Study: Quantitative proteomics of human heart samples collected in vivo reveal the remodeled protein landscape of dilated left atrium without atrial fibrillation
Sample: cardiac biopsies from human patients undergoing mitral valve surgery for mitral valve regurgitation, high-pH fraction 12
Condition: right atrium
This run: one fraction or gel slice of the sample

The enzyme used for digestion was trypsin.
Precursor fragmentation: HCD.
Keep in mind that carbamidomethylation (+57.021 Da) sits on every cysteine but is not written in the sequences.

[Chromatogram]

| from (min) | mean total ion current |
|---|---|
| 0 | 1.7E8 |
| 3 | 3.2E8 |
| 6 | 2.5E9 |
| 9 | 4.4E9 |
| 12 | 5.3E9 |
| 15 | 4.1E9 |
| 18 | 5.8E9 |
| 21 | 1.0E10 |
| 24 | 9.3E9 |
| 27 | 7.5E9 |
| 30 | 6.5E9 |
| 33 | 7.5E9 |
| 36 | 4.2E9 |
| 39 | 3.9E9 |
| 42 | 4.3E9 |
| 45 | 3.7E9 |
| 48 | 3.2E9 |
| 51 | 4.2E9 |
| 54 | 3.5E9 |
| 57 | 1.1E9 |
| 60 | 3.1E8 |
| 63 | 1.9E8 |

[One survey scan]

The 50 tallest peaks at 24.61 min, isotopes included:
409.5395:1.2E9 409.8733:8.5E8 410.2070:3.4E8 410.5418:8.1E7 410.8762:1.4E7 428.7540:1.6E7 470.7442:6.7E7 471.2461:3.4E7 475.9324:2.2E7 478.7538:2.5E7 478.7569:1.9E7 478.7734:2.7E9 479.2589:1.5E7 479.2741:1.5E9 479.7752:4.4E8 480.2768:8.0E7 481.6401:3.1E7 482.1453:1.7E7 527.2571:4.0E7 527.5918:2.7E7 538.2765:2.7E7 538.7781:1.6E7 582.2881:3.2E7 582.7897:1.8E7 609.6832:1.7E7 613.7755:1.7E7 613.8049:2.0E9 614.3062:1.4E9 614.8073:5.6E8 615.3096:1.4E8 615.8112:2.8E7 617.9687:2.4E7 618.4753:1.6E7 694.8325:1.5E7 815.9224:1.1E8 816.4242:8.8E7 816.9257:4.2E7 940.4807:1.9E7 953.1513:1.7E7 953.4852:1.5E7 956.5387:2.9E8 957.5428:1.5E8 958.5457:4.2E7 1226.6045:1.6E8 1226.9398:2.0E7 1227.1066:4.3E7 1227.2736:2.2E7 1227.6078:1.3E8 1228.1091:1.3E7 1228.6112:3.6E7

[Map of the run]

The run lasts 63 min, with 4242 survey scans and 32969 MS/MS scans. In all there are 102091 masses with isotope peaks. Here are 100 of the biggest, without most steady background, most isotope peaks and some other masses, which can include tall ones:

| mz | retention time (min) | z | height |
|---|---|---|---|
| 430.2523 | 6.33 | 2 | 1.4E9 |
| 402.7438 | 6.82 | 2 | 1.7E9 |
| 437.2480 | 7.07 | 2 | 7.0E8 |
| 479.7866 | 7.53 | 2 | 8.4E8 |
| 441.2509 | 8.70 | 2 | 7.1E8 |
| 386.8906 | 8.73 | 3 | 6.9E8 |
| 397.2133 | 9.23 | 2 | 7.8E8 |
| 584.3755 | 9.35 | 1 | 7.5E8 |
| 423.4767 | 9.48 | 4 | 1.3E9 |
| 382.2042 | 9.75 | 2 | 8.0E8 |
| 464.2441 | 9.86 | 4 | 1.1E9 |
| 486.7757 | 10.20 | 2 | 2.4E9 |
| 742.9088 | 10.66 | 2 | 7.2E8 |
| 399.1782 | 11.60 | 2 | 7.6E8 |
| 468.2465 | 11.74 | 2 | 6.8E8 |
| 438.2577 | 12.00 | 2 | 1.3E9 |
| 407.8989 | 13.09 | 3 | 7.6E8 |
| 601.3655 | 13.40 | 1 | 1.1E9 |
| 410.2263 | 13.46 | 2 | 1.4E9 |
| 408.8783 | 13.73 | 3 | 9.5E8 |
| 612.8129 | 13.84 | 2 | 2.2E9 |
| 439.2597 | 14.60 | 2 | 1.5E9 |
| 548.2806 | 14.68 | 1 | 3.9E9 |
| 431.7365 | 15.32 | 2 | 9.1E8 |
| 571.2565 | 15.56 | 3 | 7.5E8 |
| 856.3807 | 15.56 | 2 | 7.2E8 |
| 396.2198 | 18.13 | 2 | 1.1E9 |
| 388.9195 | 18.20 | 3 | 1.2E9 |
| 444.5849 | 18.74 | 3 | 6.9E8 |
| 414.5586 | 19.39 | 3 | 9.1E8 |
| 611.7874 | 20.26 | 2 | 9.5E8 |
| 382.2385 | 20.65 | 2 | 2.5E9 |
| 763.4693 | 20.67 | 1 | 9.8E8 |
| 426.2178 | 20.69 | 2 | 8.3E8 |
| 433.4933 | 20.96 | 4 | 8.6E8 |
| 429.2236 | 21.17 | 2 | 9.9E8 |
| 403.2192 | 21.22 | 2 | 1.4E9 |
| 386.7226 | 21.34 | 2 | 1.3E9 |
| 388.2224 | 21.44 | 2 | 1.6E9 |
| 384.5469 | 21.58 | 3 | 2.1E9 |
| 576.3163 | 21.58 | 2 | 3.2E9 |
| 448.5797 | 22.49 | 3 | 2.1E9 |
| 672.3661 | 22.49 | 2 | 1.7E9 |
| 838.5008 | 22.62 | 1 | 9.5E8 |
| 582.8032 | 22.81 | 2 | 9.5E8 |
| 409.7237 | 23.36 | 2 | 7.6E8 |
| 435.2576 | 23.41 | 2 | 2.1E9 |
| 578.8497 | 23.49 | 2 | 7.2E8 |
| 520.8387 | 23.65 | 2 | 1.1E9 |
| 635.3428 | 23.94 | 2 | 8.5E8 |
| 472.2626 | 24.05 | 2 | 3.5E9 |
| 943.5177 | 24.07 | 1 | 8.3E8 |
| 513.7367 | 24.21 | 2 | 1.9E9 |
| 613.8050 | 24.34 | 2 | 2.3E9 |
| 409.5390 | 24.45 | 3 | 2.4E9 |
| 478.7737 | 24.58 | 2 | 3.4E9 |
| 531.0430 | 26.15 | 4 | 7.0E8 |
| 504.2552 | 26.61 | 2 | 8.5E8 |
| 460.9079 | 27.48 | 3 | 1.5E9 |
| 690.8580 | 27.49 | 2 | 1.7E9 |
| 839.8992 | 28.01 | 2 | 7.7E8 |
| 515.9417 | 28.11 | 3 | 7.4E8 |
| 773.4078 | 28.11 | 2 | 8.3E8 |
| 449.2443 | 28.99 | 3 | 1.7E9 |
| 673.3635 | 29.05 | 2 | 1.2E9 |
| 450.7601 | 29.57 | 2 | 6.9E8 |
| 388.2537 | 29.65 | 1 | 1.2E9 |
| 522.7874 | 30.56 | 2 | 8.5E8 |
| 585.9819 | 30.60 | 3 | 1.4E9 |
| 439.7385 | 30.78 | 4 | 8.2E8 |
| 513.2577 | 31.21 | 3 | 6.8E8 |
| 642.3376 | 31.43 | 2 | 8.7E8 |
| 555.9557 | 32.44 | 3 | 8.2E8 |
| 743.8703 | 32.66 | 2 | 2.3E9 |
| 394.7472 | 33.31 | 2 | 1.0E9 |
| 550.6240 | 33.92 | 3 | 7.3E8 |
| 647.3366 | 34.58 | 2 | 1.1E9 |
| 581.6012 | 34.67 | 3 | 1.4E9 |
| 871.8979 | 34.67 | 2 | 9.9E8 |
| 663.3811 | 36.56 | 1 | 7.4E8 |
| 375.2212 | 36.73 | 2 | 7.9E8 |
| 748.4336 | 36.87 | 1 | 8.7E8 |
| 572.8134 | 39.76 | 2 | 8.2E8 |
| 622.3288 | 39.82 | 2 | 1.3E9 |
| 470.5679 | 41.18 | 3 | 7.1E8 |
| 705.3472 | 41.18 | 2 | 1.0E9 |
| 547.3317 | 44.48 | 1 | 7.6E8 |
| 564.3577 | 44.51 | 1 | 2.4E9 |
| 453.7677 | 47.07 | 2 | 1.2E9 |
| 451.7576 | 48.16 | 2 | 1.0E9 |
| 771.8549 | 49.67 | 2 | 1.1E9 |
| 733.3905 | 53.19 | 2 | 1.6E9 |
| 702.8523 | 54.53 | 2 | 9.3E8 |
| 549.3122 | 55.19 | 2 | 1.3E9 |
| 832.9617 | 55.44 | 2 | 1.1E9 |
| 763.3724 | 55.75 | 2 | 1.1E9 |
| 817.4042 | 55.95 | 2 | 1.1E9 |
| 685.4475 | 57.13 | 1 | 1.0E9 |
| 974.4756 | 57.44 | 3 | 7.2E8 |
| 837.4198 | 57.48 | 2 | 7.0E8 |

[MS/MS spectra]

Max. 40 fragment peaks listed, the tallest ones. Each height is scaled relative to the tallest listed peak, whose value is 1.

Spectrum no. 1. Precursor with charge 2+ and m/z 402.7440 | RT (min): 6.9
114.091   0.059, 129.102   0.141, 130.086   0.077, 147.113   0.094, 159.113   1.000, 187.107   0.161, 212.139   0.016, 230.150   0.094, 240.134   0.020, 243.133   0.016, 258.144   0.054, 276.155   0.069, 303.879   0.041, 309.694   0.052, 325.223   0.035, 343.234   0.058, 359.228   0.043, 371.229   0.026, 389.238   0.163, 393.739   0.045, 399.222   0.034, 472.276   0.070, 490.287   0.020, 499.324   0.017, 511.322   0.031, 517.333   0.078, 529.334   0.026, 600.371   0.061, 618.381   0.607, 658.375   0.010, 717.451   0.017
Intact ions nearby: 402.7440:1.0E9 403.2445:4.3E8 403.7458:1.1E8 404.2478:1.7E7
Putative peptide: SVTKLEK
How sure: almost certain
Runners-up: none close
Source protein: Tropomyosin alpha-1 chain (TPM1, P09493)
Annotation:
114.091   0.059 = ?, 129.102   0.141 = y(1)-18, 130.086   0.077 = y(1)-17, 147.113   0.094 = y(1), 159.113   1.000 = a(2), 187.107   0.161 = b(2), 212.139   0.016 = TK-18 internal, 230.150   0.094 = TK internal, 240.134   0.020 = ?, 243.133   0.016 = LE internal, 258.144   0.054 = y(2)-18, 276.155   0.069 = y(2), 303.879   0.041 = ?, 309.694   0.052 = y(5)^2, 325.223   0.035 = TKL-18 internal, 343.234   0.058 = TKL internal, 359.228   0.043 = y(6)^2, 371.229   0.026 = y(3)-18, 389.238   0.163 = y(3), 393.739   0.045 = parent-18^2, 399.222   0.034 = b(4)-17, 472.276   0.070 = TKLE internal, 490.287   0.020 = ?, 499.324   0.017 = y(4)-18, 511.322   0.031 = b(5)-18, 517.333   0.078 = y(4), 529.334   0.026 = b(5), 600.371   0.061 = y(5)-18, 618.381   0.607 = y(5), 658.375   0.010 = b(6), 717.451   0.017 = y(6)

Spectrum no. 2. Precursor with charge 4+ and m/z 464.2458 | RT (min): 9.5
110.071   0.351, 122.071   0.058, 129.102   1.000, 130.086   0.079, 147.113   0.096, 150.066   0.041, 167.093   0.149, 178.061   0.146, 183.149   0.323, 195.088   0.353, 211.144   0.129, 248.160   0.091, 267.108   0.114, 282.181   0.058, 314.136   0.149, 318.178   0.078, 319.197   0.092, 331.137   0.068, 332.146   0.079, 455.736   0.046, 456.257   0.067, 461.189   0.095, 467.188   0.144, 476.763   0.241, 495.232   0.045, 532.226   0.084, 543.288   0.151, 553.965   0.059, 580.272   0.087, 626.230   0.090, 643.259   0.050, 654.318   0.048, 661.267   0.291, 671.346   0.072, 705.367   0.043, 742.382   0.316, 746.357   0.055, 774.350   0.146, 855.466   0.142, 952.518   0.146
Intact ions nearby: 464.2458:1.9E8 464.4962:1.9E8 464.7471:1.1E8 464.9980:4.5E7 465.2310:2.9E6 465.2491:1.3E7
Putative peptide: GHHEAEIKPLAQSHATK
How sure: about even
Runners-up: GHHEAELKPLAQSHATK (about even)
Source protein: Myoglobin (MB, P02144)
Annotation, assuming the first:
110.071   0.351 = imm H, 122.071   0.058 = ?, 129.102   1.000 = y(1)-18, 130.086   0.079 = y(1)-17, 147.113   0.096 = y(1), 150.066   0.041 = ?, 167.093   0.149 = a(2), 178.061   0.146 = ?, 183.149   0.323 = PL-28 internal, 195.088   0.353 = b(2), 211.144   0.129 = PL internal, 248.160   0.091 = y(2), 267.108   0.114 = HE internal, 282.181   0.058 = PLA internal, 314.136   0.149 = b(3)-18, 318.178   0.078 = y(9)^3, 319.197   0.092 = y(3), 331.137   0.068 = b(6)^2, 332.146   0.079 = b(3), 455.736   0.046 = ?, 456.257   0.067 = y(4), 461.189   0.095 = b(4), 467.188   0.144 = HEAE internal, 476.763   0.241 = y(9)^2, 495.232   0.045 = ?, 532.226   0.084 = b(5), 543.288   0.151 = y(5), 553.965   0.059 = y(15)^3, 580.272   0.087 = ?, 626.230   0.090 = ?, 643.259   0.050 = b(6)-18, 654.318   0.048 = y(6)-17, 661.267   0.291 = b(6), 671.346   0.072 = y(6), 705.367   0.043 = ?, 742.382   0.316 = y(7), 746.357   0.055 = a(7), 774.350   0.146 = b(7), 855.466   0.142 = y(8), 952.518   0.146 = y(9)

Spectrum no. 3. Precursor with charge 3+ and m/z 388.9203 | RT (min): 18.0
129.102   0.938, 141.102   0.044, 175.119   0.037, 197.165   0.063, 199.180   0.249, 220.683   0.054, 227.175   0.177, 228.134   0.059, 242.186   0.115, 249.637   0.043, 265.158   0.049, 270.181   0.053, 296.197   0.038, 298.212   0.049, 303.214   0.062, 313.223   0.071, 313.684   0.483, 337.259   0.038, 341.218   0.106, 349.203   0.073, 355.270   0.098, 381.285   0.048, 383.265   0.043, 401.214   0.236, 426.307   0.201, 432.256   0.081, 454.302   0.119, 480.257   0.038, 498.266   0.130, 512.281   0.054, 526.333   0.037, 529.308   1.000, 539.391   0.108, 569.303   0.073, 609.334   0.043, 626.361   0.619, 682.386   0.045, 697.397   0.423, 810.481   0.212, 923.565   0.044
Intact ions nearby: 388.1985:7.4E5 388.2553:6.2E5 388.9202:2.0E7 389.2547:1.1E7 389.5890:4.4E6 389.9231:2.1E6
Putative peptide: IKIIAPPERK
How sure: almost certain
Runners-up: none close
Source protein: Actin, alpha cardiac muscle 1 (ACTC1, P68032) (or a close relative)
Annotation:
129.102   0.938 = y(1)-18, 141.102   0.044 = ?, 175.119   0.037 = ?, 197.165   0.063 = ?, 199.180   0.249 = II-28 internal, 220.683   0.054 = ?, 227.175   0.177 = II internal, 228.134   0.059 = ?, 242.186   0.115 = b(2), 249.637   0.043 = ?, 265.158   0.049 = y(4)^2, 270.181   0.053 = ?, 296.197   0.038 = ?, 298.212   0.049 = IIA internal, 303.214   0.062 = y(2), 313.223   0.071 = ?, 313.684   0.483 = y(5)^2, 337.259   0.038 = b(3)-18, 341.218   0.106 = ?, 349.203   0.073 = y(6)^2, 355.270   0.098 = b(3), 381.285   0.048 = ?, 383.265   0.043 = ?, 401.214   0.236 = ?, 426.307   0.201 = KIIA internal, 432.256   0.081 = y(3), 454.302   0.119 = ?, 480.257   0.038 = PPER internal, 498.266   0.130 = ?, 512.281   0.054 = y(4)-17, 526.333   0.037 = y(9)^2, 529.308   1.000 = y(4), 539.391   0.108 = b(5), 569.303   0.073 = ?, 609.334   0.043 = y(5)-17, 626.361   0.619 = y(5), 682.386   0.045 = ?, 697.397   0.423 = y(6), 810.481   0.212 = y(7), 923.565   0.044 = y(8)

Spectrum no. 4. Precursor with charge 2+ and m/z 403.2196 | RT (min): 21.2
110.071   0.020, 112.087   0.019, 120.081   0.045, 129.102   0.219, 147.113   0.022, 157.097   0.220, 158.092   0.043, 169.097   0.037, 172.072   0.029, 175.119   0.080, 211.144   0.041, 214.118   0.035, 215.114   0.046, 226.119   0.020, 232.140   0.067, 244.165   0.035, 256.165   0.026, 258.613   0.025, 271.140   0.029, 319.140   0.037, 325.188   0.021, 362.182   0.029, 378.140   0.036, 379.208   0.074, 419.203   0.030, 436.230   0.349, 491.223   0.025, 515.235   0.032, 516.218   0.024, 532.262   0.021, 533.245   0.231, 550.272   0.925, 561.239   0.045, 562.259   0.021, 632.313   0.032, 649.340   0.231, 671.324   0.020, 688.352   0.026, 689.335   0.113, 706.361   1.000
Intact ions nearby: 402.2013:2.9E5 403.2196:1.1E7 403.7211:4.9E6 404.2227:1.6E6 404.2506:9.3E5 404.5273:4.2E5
Putative peptide: VGVNGFGR
How sure: almost certain
Runners-up: none close
Source protein: Glyceraldehyde-3-phosphate dehydrogenase (GAPDH, P04406)
Annotation:
110.071   0.020 = ?, 112.087   0.019 = imm R-17, 120.081   0.045 = imm F, 129.102   0.219 = a(2), 147.113   0.022 = ?, 157.097   0.220 = b(2), 158.092   0.043 = y(1)-17, 169.097   0.037 = ?, 172.072   0.029 = NG internal, 175.119   0.080 = y(1), 211.144   0.041 = ?, 214.118   0.035 = VN internal, 215.114   0.046 = y(2)-17, 226.119   0.020 = ?, 232.140   0.067 = y(2), 244.165   0.035 = ?, 256.165   0.026 = b(3), 258.613   0.025 = ?, 271.140   0.029 = GVN internal, 319.140   0.037 = NGF internal, 325.188   0.021 = ?, 362.182   0.029 = y(3)-17, 378.140   0.036 = ?, 379.208   0.074 = y(3), 419.203   0.030 = y(4)-17, 436.230   0.349 = y(4), 491.223   0.025 = ?, 515.235   0.032 = ?, 516.218   0.024 = ?, 532.262   0.021 = ?, 533.245   0.231 = y(5)-17, 550.272   0.925 = y(5), 561.239   0.045 = ?, 562.259   0.021 = ?, 632.313   0.032 = y(6)-17, 649.340   0.231 = y(6), 671.324   0.020 = ?, 688.352   0.026 = ?, 689.335   0.113 = y(7)-17, 706.361   1.000 = y(7)

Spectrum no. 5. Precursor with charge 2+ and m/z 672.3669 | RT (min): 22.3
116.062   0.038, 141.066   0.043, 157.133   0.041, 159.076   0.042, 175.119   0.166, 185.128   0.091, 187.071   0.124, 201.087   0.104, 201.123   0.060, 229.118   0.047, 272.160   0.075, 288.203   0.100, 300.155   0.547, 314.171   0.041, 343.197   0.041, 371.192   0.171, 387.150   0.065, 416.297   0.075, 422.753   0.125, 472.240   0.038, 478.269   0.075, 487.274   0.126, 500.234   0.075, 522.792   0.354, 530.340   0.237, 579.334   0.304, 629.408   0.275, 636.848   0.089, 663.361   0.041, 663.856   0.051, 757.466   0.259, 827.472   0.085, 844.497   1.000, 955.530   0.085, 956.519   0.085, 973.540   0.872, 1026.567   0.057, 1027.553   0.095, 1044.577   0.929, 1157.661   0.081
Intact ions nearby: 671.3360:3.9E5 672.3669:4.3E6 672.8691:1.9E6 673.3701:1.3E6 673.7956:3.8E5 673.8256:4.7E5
Putative peptide: ADIAESQVNKLR
How sure: almost certain
Runners-up: none close
Source protein: Myosin-6 (MYH6, P13533) (or a close relative)
Annotation:
116.062   0.038 = ?, 141.066   0.043 = ?, 157.133   0.041 = IA-28 internal, 159.076   0.042 = a(2), 175.119   0.166 = y(1), 185.128   0.091 = IA internal, 187.071   0.124 = b(2), 201.087   0.104 = AE internal, 201.123   0.060 = DI-28 internal, 229.118   0.047 = DI internal, 272.160   0.075 = a(3), 288.203   0.100 = y(2), 300.155   0.547 = b(3), 314.171   0.041 = IAE internal, 343.197   0.041 = a(4), 371.192   0.171 = b(4), 387.150   0.065 = ?, 416.297   0.075 = y(3), 422.753   0.125 = y(7)^2, 472.240   0.038 = a(5), 478.269   0.075 = y(8)-18^2, 487.274   0.126 = y(8)^2, 500.234   0.075 = b(5), 522.792   0.354 = y(9)^2, 530.340   0.237 = y(4), 579.334   0.304 = y(10)^2, 629.408   0.275 = y(5), 636.848   0.089 = y(11)^2, 663.361   0.041 = parent-18^2, 663.856   0.051 = parent-17^2, 757.466   0.259 = y(6), 827.472   0.085 = y(7)-17, 844.497   1.000 = y(7), 955.530   0.085 = y(8)-18, 956.519   0.085 = y(8)-17, 973.540   0.872 = y(8), 1026.567   0.057 = y(9)-18, 1027.553   0.095 = y(9)-17, 1044.577   0.929 = y(9), 1157.661   0.081 = y(10)

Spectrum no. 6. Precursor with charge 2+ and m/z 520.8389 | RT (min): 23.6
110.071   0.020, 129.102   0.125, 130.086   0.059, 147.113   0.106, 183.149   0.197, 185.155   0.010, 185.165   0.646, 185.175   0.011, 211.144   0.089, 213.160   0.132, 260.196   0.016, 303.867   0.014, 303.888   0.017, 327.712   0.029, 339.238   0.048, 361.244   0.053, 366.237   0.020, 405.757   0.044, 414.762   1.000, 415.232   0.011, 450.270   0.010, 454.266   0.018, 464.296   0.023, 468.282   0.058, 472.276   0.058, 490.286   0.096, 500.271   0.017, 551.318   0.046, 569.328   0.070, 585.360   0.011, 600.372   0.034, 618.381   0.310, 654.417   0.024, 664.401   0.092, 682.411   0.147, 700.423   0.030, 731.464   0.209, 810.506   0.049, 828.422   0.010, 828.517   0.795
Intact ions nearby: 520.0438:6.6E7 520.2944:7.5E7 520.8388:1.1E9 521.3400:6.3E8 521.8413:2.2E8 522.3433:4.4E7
Putative peptide: LVPLKETIK
How sure: almost certain
Runners-up: none close
Source protein: ATP synthase F(1) complex subunit beta, mitochondrial (ATP5F1B, P06576)
Annotation:
110.071   0.020 = ?, 129.102   0.125 = y(1)-18, 130.086   0.059 = y(1)-17, 147.113   0.106 = y(1), 183.149   0.197 = PL-28 internal, 185.155   0.010 = ?, 185.165   0.646 = a(2), 185.175   0.011 = ?, 211.144   0.089 = PL internal, 213.160   0.132 = b(2), 260.196   0.016 = y(2), 303.867   0.014 = ?, 303.888   0.017 = ?, 327.712   0.029 = ?, 339.238   0.048 = PLK internal, 361.244   0.053 = y(3), 366.237   0.020 = y(6)^2, 405.757   0.044 = y(7)-18^2, 414.762   1.000 = y(7)^2, 415.232   0.011 = ?, 450.270   0.010 = ?, 454.266   0.018 = ?, 464.296   0.023 = y(8)^2, 468.282   0.058 = PLKE internal, 472.276   0.058 = y(4)-18, 490.286   0.096 = y(4), 500.271   0.017 = ?, 551.318   0.046 = ?, 569.328   0.070 = PLKET internal, 585.360   0.011 = ?, 600.372   0.034 = y(5)-18, 618.381   0.310 = y(5), 654.417   0.024 = ?, 664.401   0.092 = ?, 682.411   0.147 = PLKETI internal, 700.423   0.030 = ?, 731.464   0.209 = y(6), 810.506   0.049 = y(7)-18, 828.422   0.010 = ?, 828.517   0.795 = y(7)

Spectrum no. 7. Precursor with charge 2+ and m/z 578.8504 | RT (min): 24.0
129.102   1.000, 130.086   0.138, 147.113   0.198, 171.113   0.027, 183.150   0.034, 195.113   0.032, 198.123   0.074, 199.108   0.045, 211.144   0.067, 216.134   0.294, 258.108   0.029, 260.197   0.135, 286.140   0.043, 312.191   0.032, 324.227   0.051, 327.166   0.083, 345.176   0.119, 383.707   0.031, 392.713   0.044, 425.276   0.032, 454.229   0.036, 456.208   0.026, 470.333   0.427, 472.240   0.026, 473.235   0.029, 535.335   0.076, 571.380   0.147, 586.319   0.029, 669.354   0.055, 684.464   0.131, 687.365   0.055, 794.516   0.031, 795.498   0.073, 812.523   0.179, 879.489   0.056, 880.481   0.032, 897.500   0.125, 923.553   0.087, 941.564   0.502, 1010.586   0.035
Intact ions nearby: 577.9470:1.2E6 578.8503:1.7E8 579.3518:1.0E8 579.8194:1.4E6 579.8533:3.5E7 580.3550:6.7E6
Putative peptide: SKEQLTPLIK
How sure: almost certain
Runners-up: none close
Source protein: Apolipoprotein A-II (APOA2, P02652)
Annotation:
129.102   1.000 = y(1)-18, 130.086   0.138 = y(1)-17, 147.113   0.198 = y(1), 171.113   0.027 = ?, 183.150   0.034 = PL-28 internal, 195.113   0.032 = ?, 198.123   0.074 = b(2)-18, 199.108   0.045 = b(2)-17, 211.144   0.067 = PL internal, 216.134   0.294 = b(2), 258.108   0.029 = EQ internal, 260.197   0.135 = y(2), 286.140   0.043 = ?, 312.191   0.032 = LTP internal, 324.227   0.051 = PLI internal, 327.166   0.083 = b(3)-18, 345.176   0.119 = b(3), 383.707   0.031 = b(7)-18^2, 392.713   0.044 = b(7)^2, 425.276   0.032 = LTPL internal, 454.229   0.036 = ?, 456.208   0.026 = b(4)-17, 470.333   0.427 = y(4), 472.240   0.026 = EQLT internal, 473.235   0.029 = b(4), 535.335   0.076 = y(9)^2, 571.380   0.147 = y(5), 586.319   0.029 = b(5), 669.354   0.055 = b(6)-18, 684.464   0.131 = y(6), 687.365   0.055 = b(6), 794.516   0.031 = y(7)-18, 795.498   0.073 = y(7)-17, 812.523   0.179 = y(7), 879.489   0.056 = b(8)-18, 880.481   0.032 = b(8)-17, 897.500   0.125 = b(8), 923.553   0.087 = y(8)-18, 941.564   0.502 = y(8), 1010.586   0.035 = b(9)

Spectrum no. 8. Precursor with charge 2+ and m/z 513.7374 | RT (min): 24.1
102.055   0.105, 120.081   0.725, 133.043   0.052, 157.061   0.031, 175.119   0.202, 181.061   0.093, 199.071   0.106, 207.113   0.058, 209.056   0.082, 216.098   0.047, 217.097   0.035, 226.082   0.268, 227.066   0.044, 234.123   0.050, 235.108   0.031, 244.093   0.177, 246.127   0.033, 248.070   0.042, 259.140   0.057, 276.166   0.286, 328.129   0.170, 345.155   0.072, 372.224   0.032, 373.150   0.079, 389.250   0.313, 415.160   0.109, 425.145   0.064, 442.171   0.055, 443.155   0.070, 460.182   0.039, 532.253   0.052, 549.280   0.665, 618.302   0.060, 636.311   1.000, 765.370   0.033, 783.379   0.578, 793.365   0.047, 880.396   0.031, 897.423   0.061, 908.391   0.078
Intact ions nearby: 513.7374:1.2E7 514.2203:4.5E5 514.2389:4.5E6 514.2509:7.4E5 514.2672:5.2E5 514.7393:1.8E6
Putative peptide: ENFSCLTR
How sure: almost certain
Runners-up: none close
Source protein: Malate dehydrogenase, cytoplasmic (MDH1, P40925)
Annotation:
102.055   0.105 = a(1), 120.081   0.725 = imm F, 133.043   0.052 = imm C(cam), 157.061   0.031 = ?, 175.119   0.202 = y(1), 181.061   0.093 = ?, 199.071   0.106 = ?, 207.113   0.058 = FS-28 internal, 209.056   0.082 = ?, 216.098   0.047 = a(2), 217.097   0.035 = FS-18 internal, 226.082   0.268 = b(2)-18, 227.066   0.044 = b(2)-17, 234.123   0.050 = ?, 235.108   0.031 = FS internal, 244.093   0.177 = b(2), 246.127   0.033 = ?, 248.070   0.042 = SC internal, 259.140   0.057 = y(2)-17, 276.166   0.286 = y(2), 328.129   0.170 = ?, 345.155   0.072 = ?, 372.224   0.032 = y(3)-17, 373.150   0.079 = b(3)-18, 389.250   0.313 = y(3), 415.160   0.109 = ?, 425.145   0.064 = ?, 442.171   0.055 = ?, 443.155   0.070 = ?, 460.182   0.039 = b(4)-18, 532.253   0.052 = y(4)-17, 549.280   0.665 = y(4), 618.302   0.060 = y(5)-18, 636.311   1.000 = y(5), 765.370   0.033 = y(6)-18, 783.379   0.578 = y(6), 793.365   0.047 = ?, 880.396   0.031 = y(7)-17, 897.423   0.061 = y(7), 908.391   0.078 = ?

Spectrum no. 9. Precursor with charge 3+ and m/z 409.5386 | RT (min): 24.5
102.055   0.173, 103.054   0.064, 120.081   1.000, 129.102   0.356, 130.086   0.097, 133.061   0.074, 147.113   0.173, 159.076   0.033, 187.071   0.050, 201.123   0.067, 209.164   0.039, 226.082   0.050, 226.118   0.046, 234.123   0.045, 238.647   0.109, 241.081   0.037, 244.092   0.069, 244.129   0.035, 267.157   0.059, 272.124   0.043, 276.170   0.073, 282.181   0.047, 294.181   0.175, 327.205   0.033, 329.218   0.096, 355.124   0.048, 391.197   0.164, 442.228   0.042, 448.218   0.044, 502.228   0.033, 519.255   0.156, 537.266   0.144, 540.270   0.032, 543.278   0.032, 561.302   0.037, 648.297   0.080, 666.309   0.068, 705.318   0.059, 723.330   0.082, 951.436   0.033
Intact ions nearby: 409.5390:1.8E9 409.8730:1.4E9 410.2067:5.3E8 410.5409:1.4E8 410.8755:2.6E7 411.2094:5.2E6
Putative peptide: FKDLGEENFK
How sure: almost certain
Runners-up: none close
Source protein: Albumin (ALB, P02768)
Annotation:
102.055   0.173 = imm E, 103.054   0.064 = ?, 120.081   1.000 = imm F, 129.102   0.356 = y(1)-18, 130.086   0.097 = y(1)-17, 133.061   0.074 = ?, 147.113   0.173 = y(1), 159.076   0.033 = GE-28 internal, 187.071   0.050 = GE internal, 201.123   0.067 = ?, 209.164   0.039 = ?, 226.082   0.050 = EN-18 internal, 226.118   0.046 = ?, 234.123   0.045 = ?, 238.647   0.109 = ?, 241.081   0.037 = ?, 244.092   0.069 = EN internal, 244.129   0.035 = b(4)-17^2, 267.157   0.059 = ?, 272.124   0.043 = ?, 276.170   0.073 = b(2), 282.181   0.047 = ?, 294.181   0.175 = y(2), 327.205   0.033 = ?, 329.218   0.096 = ?, 355.124   0.048 = ?, 391.197   0.164 = b(3), 442.228   0.042 = ?, 448.218   0.044 = ?, 502.228   0.033 = ?, 519.255   0.156 = y(4)-18, 537.266   0.144 = y(4), 540.270   0.032 = y(9)^2, 543.278   0.032 = ?, 561.302   0.037 = b(5), 648.297   0.080 = y(5)-18, 666.309   0.068 = y(5), 705.318   0.059 = y(6)-18, 723.330   0.082 = y(6), 951.436   0.033 = y(8)

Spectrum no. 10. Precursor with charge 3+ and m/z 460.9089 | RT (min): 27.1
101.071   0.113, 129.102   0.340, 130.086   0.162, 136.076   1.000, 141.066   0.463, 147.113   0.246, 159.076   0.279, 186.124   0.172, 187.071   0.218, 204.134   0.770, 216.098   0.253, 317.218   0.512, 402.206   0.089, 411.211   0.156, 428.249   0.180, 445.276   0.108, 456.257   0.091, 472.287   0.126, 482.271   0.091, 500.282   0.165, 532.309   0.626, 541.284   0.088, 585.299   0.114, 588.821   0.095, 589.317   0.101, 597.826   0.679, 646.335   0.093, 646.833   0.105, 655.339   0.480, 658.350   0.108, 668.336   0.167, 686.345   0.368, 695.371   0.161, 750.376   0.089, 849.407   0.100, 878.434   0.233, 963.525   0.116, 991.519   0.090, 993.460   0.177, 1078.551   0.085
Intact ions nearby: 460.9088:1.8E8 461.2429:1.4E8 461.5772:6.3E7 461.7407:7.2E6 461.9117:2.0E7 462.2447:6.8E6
Putative peptide: ADLRETYSQLGK
How sure: almost certain
Runners-up: none close
Source protein: Myosin regulatory light chain 2, atrial isoform (MYL7, Q01449)
Annotation:
101.071   0.113 = imm Q, 129.102   0.340 = y(1)-18, 130.086   0.162 = y(1)-17, 136.076   1.000 = imm Y, 141.066   0.463 = ?, 147.113   0.246 = y(1), 159.076   0.279 = a(2), 186.124   0.172 = y(2)-18, 187.071   0.218 = b(2), 204.134   0.770 = y(2), 216.098   0.253 = SQ internal, 317.218   0.512 = y(3), 402.206   0.089 = ?, 411.211   0.156 = ?, 428.249   0.180 = y(4)-17, 445.276   0.108 = y(4), 456.257   0.091 = b(4), 472.287   0.126 = ?, 482.271   0.091 = ?, 500.282   0.165 = LRET internal, 532.309   0.626 = y(5), 541.284   0.088 = y(9)^2, 585.299   0.114 = b(5), 588.821   0.095 = y(10)-18^2, 589.317   0.101 = y(10)-17^2, 597.826   0.679 = y(10)^2, 646.335   0.093 = y(11)-18^2, 646.833   0.105 = y(11)-17^2, 655.339   0.480 = y(11)^2, 658.350   0.108 = a(6), 668.336   0.167 = b(6)-18, 686.345   0.368 = b(6), 695.371   0.161 = y(6), 750.376   0.089 = ?, 849.407   0.100 = b(7), 878.434   0.233 = ?, 963.525   0.116 = ?, 991.519   0.090 = ?, 993.460   0.177 = ?, 1078.551   0.085 = ?

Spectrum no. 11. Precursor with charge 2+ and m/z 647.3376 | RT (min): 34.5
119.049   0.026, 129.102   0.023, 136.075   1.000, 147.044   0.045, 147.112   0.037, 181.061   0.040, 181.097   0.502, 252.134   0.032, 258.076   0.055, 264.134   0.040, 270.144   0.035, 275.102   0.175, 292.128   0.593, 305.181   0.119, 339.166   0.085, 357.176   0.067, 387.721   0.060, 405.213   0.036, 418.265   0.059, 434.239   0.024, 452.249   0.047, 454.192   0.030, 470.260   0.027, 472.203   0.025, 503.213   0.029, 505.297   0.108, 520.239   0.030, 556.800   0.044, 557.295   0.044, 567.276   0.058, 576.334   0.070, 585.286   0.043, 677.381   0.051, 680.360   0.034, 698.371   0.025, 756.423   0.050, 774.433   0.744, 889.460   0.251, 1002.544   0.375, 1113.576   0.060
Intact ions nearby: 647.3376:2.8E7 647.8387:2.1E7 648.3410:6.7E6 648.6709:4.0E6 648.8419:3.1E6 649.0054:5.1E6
Putative peptide: YQLDPTASISAK
How sure: almost certain
Runners-up: none close
Source protein: Non-selective voltage-gated ion channel VDAC2 (VDAC2, P45880)
Annotation:
119.049   0.026 = ?, 129.102   0.023 = y(1)-18, 136.075   1.000 = imm Y, 147.044   0.045 = ?, 147.112   0.037 = y(1), 181.061   0.040 = ?, 181.097   0.502 = ?, 252.134   0.032 = PTA-18 internal, 258.076   0.055 = ?, 264.134   0.040 = a(2), 270.144   0.035 = PTA internal, 275.102   0.175 = b(2)-17, 292.128   0.593 = b(2), 305.181   0.119 = y(3), 339.166   0.085 = ?, 357.176   0.067 = QLD internal, 387.721   0.060 = y(8)^2, 405.213   0.036 = b(3), 418.265   0.059 = y(4), 434.239   0.024 = ?, 452.249   0.047 = ?, 454.192   0.030 = ?, 470.260   0.027 = PTASI internal, 472.203   0.025 = ?, 503.213   0.029 = b(4)-17, 505.297   0.108 = y(5), 520.239   0.030 = b(4), 556.800   0.044 = y(11)-18^2, 557.295   0.044 = y(11)-17^2, 567.276   0.058 = ?, 576.334   0.070 = y(6), 585.286   0.043 = ?, 677.381   0.051 = y(7), 680.360   0.034 = ?, 698.371   0.025 = ?, 756.423   0.050 = y(8)-18, 774.433   0.744 = y(8), 889.460   0.251 = y(9), 1002.544   0.375 = y(10), 1113.576   0.060 = y(11)-17

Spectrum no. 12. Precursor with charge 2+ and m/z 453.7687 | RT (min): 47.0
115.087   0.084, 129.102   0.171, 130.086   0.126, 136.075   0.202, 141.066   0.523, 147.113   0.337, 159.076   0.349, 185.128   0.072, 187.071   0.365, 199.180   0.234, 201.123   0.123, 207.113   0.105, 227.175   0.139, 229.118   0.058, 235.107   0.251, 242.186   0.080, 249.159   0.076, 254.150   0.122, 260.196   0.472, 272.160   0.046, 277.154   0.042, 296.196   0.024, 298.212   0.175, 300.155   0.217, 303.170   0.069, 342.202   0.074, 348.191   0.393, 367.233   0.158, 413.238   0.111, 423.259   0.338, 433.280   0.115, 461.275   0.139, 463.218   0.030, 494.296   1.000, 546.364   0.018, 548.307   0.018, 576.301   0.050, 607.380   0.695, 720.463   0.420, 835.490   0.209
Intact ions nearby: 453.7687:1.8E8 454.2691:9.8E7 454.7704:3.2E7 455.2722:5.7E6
Putative peptide: ADLIAYLK
How sure: almost certain
Runners-up: none close
Source protein: Cytochrome c (CYCS, P99999)
Annotation:
115.087   0.084 = ?, 129.102   0.171 = y(1)-18, 130.086   0.126 = y(1)-17, 136.075   0.202 = imm Y, 141.066   0.523 = ?, 147.113   0.337 = y(1), 159.076   0.349 = a(2), 185.128   0.072 = IA internal, 187.071   0.365 = b(2), 199.180   0.234 = LI-28 internal, 201.123   0.123 = DL-28 internal, 207.113   0.105 = AY-28 internal, 227.175   0.139 = LI internal, 229.118   0.058 = DL internal, 235.107   0.251 = AY internal, 242.186   0.080 = y(2)-18, 249.159   0.076 = YL-28 internal, 254.150   0.122 = ?, 260.196   0.472 = y(2), 272.160   0.046 = a(3), 277.154   0.042 = YL internal, 296.196   0.024 = ?, 298.212   0.175 = LIA internal, 300.155   0.217 = b(3), 303.170   0.069 = ?, 342.202   0.074 = DLI internal, 348.191   0.393 = IAY internal, 367.233   0.158 = ?, 413.238   0.111 = b(4), 423.259   0.338 = y(3), 433.280   0.115 = ?, 461.275   0.139 = LIAY internal, 463.218   0.030 = ?, 494.296   1.000 = y(4), 546.364   0.018 = ?, 548.307   0.018 = ?, 576.301   0.050 = ?, 607.380   0.695 = y(5), 720.463   0.420 = y(6), 835.490   0.209 = y(7)

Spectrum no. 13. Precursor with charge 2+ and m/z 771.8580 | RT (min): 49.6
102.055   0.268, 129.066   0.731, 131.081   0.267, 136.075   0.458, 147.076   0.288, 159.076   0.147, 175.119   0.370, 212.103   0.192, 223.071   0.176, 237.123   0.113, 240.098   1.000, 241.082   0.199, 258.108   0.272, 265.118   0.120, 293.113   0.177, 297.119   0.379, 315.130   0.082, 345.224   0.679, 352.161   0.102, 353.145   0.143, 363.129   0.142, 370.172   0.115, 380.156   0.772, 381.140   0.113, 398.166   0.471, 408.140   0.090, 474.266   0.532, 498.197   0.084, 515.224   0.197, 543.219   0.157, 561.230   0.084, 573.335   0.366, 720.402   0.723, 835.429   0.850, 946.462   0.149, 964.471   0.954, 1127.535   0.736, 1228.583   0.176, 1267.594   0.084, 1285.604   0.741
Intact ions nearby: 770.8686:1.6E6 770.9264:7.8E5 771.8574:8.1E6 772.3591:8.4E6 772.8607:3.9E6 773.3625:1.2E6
Putative peptide: EQGTYEDFVEGLR
How sure: almost certain
Runners-up: none close
Source protein: Myosin light chain 4 (MYL4, P12829)
Annotation:
102.055   0.268 = a(1), 129.066   0.731 = ?, 131.081   0.267 = GT-28 internal, 136.075   0.458 = imm Y, 147.076   0.288 = ?, 159.076   0.147 = GT internal, 175.119   0.370 = y(1), 212.103   0.192 = ?, 223.071   0.176 = ?, 237.123   0.113 = TY-28 internal, 240.098   1.000 = b(2)-18, 241.082   0.199 = b(2)-17, 258.108   0.272 = b(2), 265.118   0.120 = TY internal, 293.113   0.177 = YE internal, 297.119   0.379 = b(3)-18, 315.130   0.082 = b(3), 345.224   0.679 = y(3), 352.161   0.102 = ?, 353.145   0.143 = ?, 363.129   0.142 = ?, 370.172   0.115 = ?, 380.156   0.772 = ?, 381.140   0.113 = ?, 398.166   0.471 = b(4)-18, 408.140   0.090 = YED internal, 474.266   0.532 = y(4), 498.197   0.084 = ?, 515.224   0.197 = ?, 543.219   0.157 = ?, 561.230   0.084 = b(5)-18, 573.335   0.366 = y(5), 720.402   0.723 = y(6), 835.429   0.850 = y(7), 946.462   0.149 = y(8)-18, 964.471   0.954 = y(8), 1127.535   0.736 = y(9), 1228.583   0.176 = y(10), 1267.594   0.084 = y(11)-18, 1285.604   0.741 = y(11)

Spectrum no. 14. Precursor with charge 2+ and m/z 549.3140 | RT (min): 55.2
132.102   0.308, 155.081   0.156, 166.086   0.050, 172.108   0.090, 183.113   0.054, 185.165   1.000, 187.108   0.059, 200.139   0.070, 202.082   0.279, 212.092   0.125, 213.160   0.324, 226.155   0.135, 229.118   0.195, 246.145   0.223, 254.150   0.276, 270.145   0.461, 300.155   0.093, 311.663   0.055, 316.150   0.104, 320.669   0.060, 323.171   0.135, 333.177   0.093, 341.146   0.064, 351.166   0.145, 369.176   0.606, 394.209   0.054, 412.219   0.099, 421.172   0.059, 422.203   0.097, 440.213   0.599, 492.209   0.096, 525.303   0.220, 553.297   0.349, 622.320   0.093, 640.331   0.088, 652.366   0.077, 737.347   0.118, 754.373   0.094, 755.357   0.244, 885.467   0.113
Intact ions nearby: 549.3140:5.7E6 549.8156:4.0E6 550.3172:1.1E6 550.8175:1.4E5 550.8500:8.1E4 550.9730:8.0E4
Putative peptide: VLPGVDALSNI
How sure: almost certain
Runners-up: none close
Source protein: Phosphoglycerate kinase 1 (PGK1, P00558)
Annotation:
132.102   0.308 = y(1), 155.081   0.156 = ?, 166.086   0.050 = ?, 172.108   0.090 = ?, 183.113   0.054 = ?, 185.165   1.000 = a(2), 187.108   0.059 = ?, 200.139   0.070 = ?, 202.082   0.279 = ?, 212.092   0.125 = ?, 213.160   0.324 = b(2), 226.155   0.135 = ?, 229.118   0.195 = y(2)-17, 246.145   0.223 = y(2), 254.150   0.276 = PGV internal, 270.145   0.461 = ?, 300.155   0.093 = DAL internal, 311.663   0.055 = ?, 316.150   0.104 = y(3)-17, 320.669   0.060 = ?, 323.171   0.135 = ?, 333.177   0.093 = y(3), 341.146   0.064 = ?, 351.166   0.145 = ?, 369.176   0.606 = PGVD internal, 394.209   0.054 = ?, 412.219   0.099 = ?, 421.172   0.059 = ?, 422.203   0.097 = ?, 440.213   0.599 = PGVDA internal, 492.209   0.096 = ?, 525.303   0.220 = ?, 553.297   0.349 = PGVDAL internal, 622.320   0.093 = ?, 640.331   0.088 = ?, 652.366   0.077 = b(7), 737.347   0.118 = ?, 754.373   0.094 = ?, 755.357   0.244 = ?, 885.467   0.113 = y(9)

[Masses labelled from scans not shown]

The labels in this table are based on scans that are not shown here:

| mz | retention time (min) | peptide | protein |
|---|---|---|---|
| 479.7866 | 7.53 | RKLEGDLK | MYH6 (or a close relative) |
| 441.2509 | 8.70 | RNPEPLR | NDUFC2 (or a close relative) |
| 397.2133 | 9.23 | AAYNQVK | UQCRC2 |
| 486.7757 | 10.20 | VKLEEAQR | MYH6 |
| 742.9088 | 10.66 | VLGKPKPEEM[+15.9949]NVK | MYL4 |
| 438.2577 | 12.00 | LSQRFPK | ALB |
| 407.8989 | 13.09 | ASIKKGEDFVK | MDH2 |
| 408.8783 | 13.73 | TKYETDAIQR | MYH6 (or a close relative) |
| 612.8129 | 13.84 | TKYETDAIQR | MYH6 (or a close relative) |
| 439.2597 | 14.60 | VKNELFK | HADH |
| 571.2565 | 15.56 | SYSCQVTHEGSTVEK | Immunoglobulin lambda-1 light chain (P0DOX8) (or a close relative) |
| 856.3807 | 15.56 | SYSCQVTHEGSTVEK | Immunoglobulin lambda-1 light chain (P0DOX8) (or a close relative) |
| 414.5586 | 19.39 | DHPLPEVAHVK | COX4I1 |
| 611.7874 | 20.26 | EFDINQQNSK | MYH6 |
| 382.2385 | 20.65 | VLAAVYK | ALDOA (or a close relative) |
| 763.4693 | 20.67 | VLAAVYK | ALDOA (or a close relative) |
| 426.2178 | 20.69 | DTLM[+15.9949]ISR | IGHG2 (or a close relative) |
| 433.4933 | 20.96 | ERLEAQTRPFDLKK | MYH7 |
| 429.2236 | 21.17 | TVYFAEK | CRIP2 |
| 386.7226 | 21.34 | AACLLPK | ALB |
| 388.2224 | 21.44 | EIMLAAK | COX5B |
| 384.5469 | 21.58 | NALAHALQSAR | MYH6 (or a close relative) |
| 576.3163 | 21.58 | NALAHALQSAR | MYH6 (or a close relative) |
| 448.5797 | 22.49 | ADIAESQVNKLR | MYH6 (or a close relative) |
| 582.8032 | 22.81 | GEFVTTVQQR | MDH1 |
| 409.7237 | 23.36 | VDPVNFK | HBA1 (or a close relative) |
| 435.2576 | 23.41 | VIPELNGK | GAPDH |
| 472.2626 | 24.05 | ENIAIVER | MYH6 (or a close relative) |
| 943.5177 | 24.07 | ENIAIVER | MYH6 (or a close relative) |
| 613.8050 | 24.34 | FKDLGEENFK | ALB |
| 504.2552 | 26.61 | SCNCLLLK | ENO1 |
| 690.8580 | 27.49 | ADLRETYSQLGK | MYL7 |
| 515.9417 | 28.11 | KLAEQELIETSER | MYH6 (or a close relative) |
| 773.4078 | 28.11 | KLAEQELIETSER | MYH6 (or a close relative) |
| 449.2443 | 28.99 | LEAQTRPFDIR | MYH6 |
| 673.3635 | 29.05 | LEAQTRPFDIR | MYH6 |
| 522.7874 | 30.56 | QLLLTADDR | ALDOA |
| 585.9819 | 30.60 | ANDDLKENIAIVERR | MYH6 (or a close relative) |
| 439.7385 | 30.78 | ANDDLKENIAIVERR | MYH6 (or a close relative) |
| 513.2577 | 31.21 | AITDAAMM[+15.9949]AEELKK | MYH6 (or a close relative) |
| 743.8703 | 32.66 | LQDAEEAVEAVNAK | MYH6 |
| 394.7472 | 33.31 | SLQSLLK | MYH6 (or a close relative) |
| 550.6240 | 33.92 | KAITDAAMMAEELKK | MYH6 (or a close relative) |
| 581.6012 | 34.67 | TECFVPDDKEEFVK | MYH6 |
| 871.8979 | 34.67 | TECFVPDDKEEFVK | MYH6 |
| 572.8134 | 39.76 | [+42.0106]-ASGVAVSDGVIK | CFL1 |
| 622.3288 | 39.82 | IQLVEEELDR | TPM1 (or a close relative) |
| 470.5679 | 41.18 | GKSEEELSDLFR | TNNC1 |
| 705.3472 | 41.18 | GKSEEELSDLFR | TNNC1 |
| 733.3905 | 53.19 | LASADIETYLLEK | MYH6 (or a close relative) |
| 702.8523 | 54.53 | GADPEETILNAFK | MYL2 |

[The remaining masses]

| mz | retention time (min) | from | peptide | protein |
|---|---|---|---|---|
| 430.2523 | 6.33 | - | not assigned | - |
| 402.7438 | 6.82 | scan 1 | SVTKLEK | TPM1 |
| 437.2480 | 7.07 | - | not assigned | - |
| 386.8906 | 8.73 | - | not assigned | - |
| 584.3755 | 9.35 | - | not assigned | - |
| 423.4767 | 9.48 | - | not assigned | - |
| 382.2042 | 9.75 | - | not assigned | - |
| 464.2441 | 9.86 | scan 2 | GHHEAEIKPLAQSHATK (I or L uncertain) | MB |
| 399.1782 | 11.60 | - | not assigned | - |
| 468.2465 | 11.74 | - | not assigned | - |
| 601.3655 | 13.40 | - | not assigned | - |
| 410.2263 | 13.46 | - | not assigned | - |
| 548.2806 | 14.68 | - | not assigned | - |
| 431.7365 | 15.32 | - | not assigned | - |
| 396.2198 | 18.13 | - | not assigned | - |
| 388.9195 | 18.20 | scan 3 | IKIIAPPERK | ACTC1 (or a close relative) |
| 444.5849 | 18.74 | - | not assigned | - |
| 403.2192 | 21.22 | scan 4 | VGVNGFGR | GAPDH |
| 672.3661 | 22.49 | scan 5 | ADIAESQVNKLR | MYH6 (or a close relative) |
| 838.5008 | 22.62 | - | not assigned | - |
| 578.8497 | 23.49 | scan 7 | SKEQLTPLIK | APOA2 |
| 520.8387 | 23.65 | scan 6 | LVPLKETIK | ATP5F1B |
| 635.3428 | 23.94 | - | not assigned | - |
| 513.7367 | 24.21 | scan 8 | ENFSCLTR | MDH1 |
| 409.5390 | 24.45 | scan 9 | FKDLGEENFK | ALB |
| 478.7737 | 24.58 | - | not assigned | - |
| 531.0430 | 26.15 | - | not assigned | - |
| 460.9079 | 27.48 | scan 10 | ADLRETYSQLGK | MYL7 |
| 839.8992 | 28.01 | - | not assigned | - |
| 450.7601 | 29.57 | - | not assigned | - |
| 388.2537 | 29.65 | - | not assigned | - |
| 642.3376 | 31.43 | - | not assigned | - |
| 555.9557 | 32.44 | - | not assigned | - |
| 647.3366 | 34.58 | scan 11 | YQLDPTASISAK | VDAC2 |
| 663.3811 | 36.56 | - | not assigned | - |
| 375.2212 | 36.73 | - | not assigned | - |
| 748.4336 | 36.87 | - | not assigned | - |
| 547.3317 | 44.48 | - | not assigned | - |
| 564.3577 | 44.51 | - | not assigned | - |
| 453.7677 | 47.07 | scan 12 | ADLIAYLK | CYCS |
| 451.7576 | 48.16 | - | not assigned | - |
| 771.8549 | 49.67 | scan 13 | EQGTYEDFVEGLR | MYL4 |
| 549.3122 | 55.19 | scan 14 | VLPGVDALSNI | PGK1 |
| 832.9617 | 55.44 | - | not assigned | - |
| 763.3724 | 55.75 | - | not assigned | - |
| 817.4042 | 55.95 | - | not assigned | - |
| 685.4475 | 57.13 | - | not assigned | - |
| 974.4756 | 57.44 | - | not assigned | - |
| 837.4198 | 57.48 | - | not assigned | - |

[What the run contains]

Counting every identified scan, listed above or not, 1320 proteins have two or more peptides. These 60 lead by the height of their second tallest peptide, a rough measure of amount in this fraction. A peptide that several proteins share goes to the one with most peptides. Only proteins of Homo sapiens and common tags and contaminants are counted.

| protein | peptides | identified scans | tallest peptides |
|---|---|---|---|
| Myosin-6 (MYH6, P13533) | 159 | 778 | 3.5E9 3.2E9 2.4E9 |
| Albumin (ALB, P02768) | 65 | 220 | 2.4E9 1.8E9 1.3E9 |
| Immunoglobulin gamma-1 heavy chain (P0DOX5) (or a close relative) | 5 | 30 | 2.6E9 1.6E9 1.0E8 |
| Glyceraldehyde-3-phosphate dehydrogenase (GAPDH, P04406) | 19 | 98 | 2.1E9 1.4E9 3.9E8 |
| Tropomyosin alpha-1 chain (TPM1, P09493) | 28 | 59 | 1.7E9 1.3E9 3.9E8 |
| Actin, alpha cardiac muscle 1 (ACTC1, P68032) (or a close relative) | 24 | 60 | 1.3E9 1.2E9 3.9E8 |
| Myosin light chain 4 (MYL4, P12829) | 18 | 100 | 1.3E9 1.1E9 6.5E8 |
| Malate dehydrogenase, cytoplasmic (MDH1, P40925) | 12 | 33 | 1.9E9 9.5E8 4.7E8 |
| Fructose-bisphosphate aldolase A (ALDOA, P04075) | 19 | 40 | 2.5E9 8.5E8 4.9E8 |
| Myosin regulatory light chain 2, atrial isoform (MYL7, Q01449) | 15 | 40 | 1.7E9 6.6E8 5.5E8 |
| Phosphoglycerate kinase 1 (PGK1, P00558) | 12 | 34 | 1.3E9 6.3E8 1.3E8 |
| Cytochrome c (CYCS, P99999) | 12 | 34 | 1.2E9 6.3E8 1.7E8 |
| Malate dehydrogenase, mitochondrial (MDH2, P40926) | 6 | 15 | 7.6E8 6.3E8 4.9E7 |
| Creatine kinase M-type (CKM, P06732) | 20 | 66 | 5.9E8 5.8E8 3.7E8 |
| Cytochrome c oxidase subunit 5B, mitochondrial (COX5B, P10606) | 7 | 8 | 1.6E9 5.8E8 1.8E8 |
| Myosin-7 (MYH7, P12883) | 45 | 86 | 8.6E8 5.1E8 4.9E8 |
| Alpha-enolase (ENO1, P06733) | 11 | 24 | 8.5E8 4.9E8 3.4E8 |
| L-lactate dehydrogenase B chain (LDHB, P07195) | 7 | 23 | 4.9E8 4.8E8 5.8E7 |
| Myoglobin (MB, P02144) | 16 | 48 | 1.1E9 4.4E8 1.4E8 |
| Cysteine-rich protein 2 (CRIP2, P52943) | 8 | 11 | 9.9E8 3.9E8 9.0E7 |
| Fumarate hydratase, mitochondrial (FH, P07954) | 5 | 10 | 4.1E8 3.9E8 9.1E7 |
| Phosphoglycerate mutase 2 (PGAM2, P15259) | 11 | 30 | 4.8E8 3.8E8 6.3E7 |
| Myosin-binding protein C, cardiac-type (MYBPC3, Q14896) | 24 | 44 | 4.5E8 3.7E8 2.7E8 |
| Hemoglobin subunit alpha (HBA1, P69905) | 10 | 21 | 7.6E8 3.7E8 2.2E8 |
| ATP synthase F(1) complex subunit beta, mitochondrial (ATP5F1B, P06576) | 17 | 41 | 1.1E9 3.6E8 6.8E7 |
| Immunoglobulin heavy constant gamma 2 (IGHG2, P01859) | 11 | 29 | 8.3E8 3.4E8 3.5E7 |
| Desmin (DES, P17661) | 17 | 42 | 3.9E8 3.3E8 2.3E8 |
| Acetyl-CoA acetyltransferase, mitochondrial (ACAT1, P24752) | 17 | 31 | 3.3E8 3.2E8 2.3E8 |
| NADH-ubiquinone oxidoreductase 75 kDa subunit, mitochondrial (NDUFS1, P28331) | 16 | 36 | 4.8E8 3.1E8 2.6E8 |
| Electron transfer flavoprotein subunit beta (ETFB, P38117) | 9 | 15 | 3.3E8 3.1E8 8.1E7 |
| Prelamin-A/C (LMNA, P02545) | 29 | 48 | 3.3E8 3.0E8 2.5E8 |
| Troponin I, cardiac muscle (TNNI3, P19429) | 11 | 24 | 4.3E8 2.9E8 1.4E8 |
| Serotransferrin (TF, P02787) | 26 | 56 | 4.6E8 2.6E8 1.7E8 |
| Filamin-A (FLNA, P21333) | 26 | 38 | 2.8E8 2.6E8 2.1E8 |
| Alpha-1-antitrypsin (SERPINA1, P01009) | 13 | 24 | 3.1E8 2.6E8 4.0E7 |
| LIM domain-binding protein 3 (LDB3, O75112) | 14 | 19 | 5.7E8 2.5E8 9.2E7 |
| Succinate dehydrogenase [ubiquinone] flavoprotein subunit, mitochondrial (SDHA, P31040) | 11 | 34 | 4.2E8 2.4E8 2.3E8 |
| Cysteine and glycine-rich protein 3 (CSRP3, P50461) | 4 | 29 | 4.3E8 2.4E8 1.1E8 |
| Aspartate aminotransferase, mitochondrial (GOT2, P00505) | 13 | 23 | 3.7E8 2.3E8 2.0E8 |
| Vimentin (VIM, P08670) | 15 | 49 | 1.6E9 2.2E8 9.6E7 |
| Heat shock cognate 71 kDa protein (HSPA8, P11142) | 10 | 31 | 5.7E8 2.2E8 2.1E8 |
| Transitional endoplasmic reticulum ATPase (VCP, P55072) | 9 | 16 | 2.2E8 2.2E8 5.3E7 |
| Immunoglobulin lambda-1 light chain (P0DOX8) (or a close relative) | 7 | 27 | 7.5E8 2.1E8 9.4E6 |
| Pyruvate kinase PKM (PKM, P14618) | 10 | 21 | 6.8E8 2.1E8 1.5E8 |
| Fibrinogen alpha chain (FGA, P02671) | 9 | 15 | 5.5E8 2.1E8 5.2E7 |
| Succinate--CoA ligase [GDP-forming] subunit beta, mitochondrial (SUCLG2, Q96I99) | 8 | 13 | 3.3E8 2.1E8 6.3E6 |
| Phosphoglucomutase-1 (PGM1, P36871) | 14 | 23 | 2.7E8 2.0E8 1.6E8 |
| Perilipin-4 (PLIN4, Q96Q06) | 10 | 18 | 6.5E8 2.0E8 1.0E8 |
| Apolipoprotein A-I (APOA1, P02647) | 15 | 26 | 3.6E8 1.9E8 1.2E8 |
| Elongation factor Tu, mitochondrial (TUFM, P49411) | 9 | 26 | 5.9E8 1.9E8 1.1E8 |
| Hydroxyacyl-coenzyme A dehydrogenase, mitochondrial (HADH, Q16836) | 8 | 11 | 1.5E9 1.9E8 5.6E7 |
| Creatine kinase B-type (CKB, P12277) | 6 | 8 | 4.8E8 1.9E8 3.3E7 |
| MICOS complex subunit MIC60 (IMMT, Q16891) | 13 | 24 | 2.1E8 1.8E8 1.7E8 |
| Non-selective voltage-gated ion channel VDAC3 (VDAC3, Q9Y277) | 6 | 10 | 5.7E8 1.8E8 3.0E7 |
| Aconitate hydratase, mitochondrial (ACO2, Q99798) | 23 | 54 | 1.8E8 1.7E8 1.0E8 |
| Protease 1 (P15636, Achromobacter lyticus), a common contaminant | 11 | 18 | 2.7E8 1.7E8 1.6E8 |
| Trifunctional enzyme subunit alpha, mitochondrial (HADHA, P40939) | 17 | 67 | 2.0E8 1.6E8 1.4E8 |
| NAD(P) transhydrogenase, mitochondrial (NNT, Q13423) | 16 | 21 | 1.6E8 1.6E8 9.2E7 |
| Complement C3 (C3, P01024) | 28 | 51 | 1.5E8 1.5E8 1.1E8 |
| Calsequestrin-2 (CASQ2, O14958) | 11 | 18 | 2.1E8 1.5E8 8.1E7 |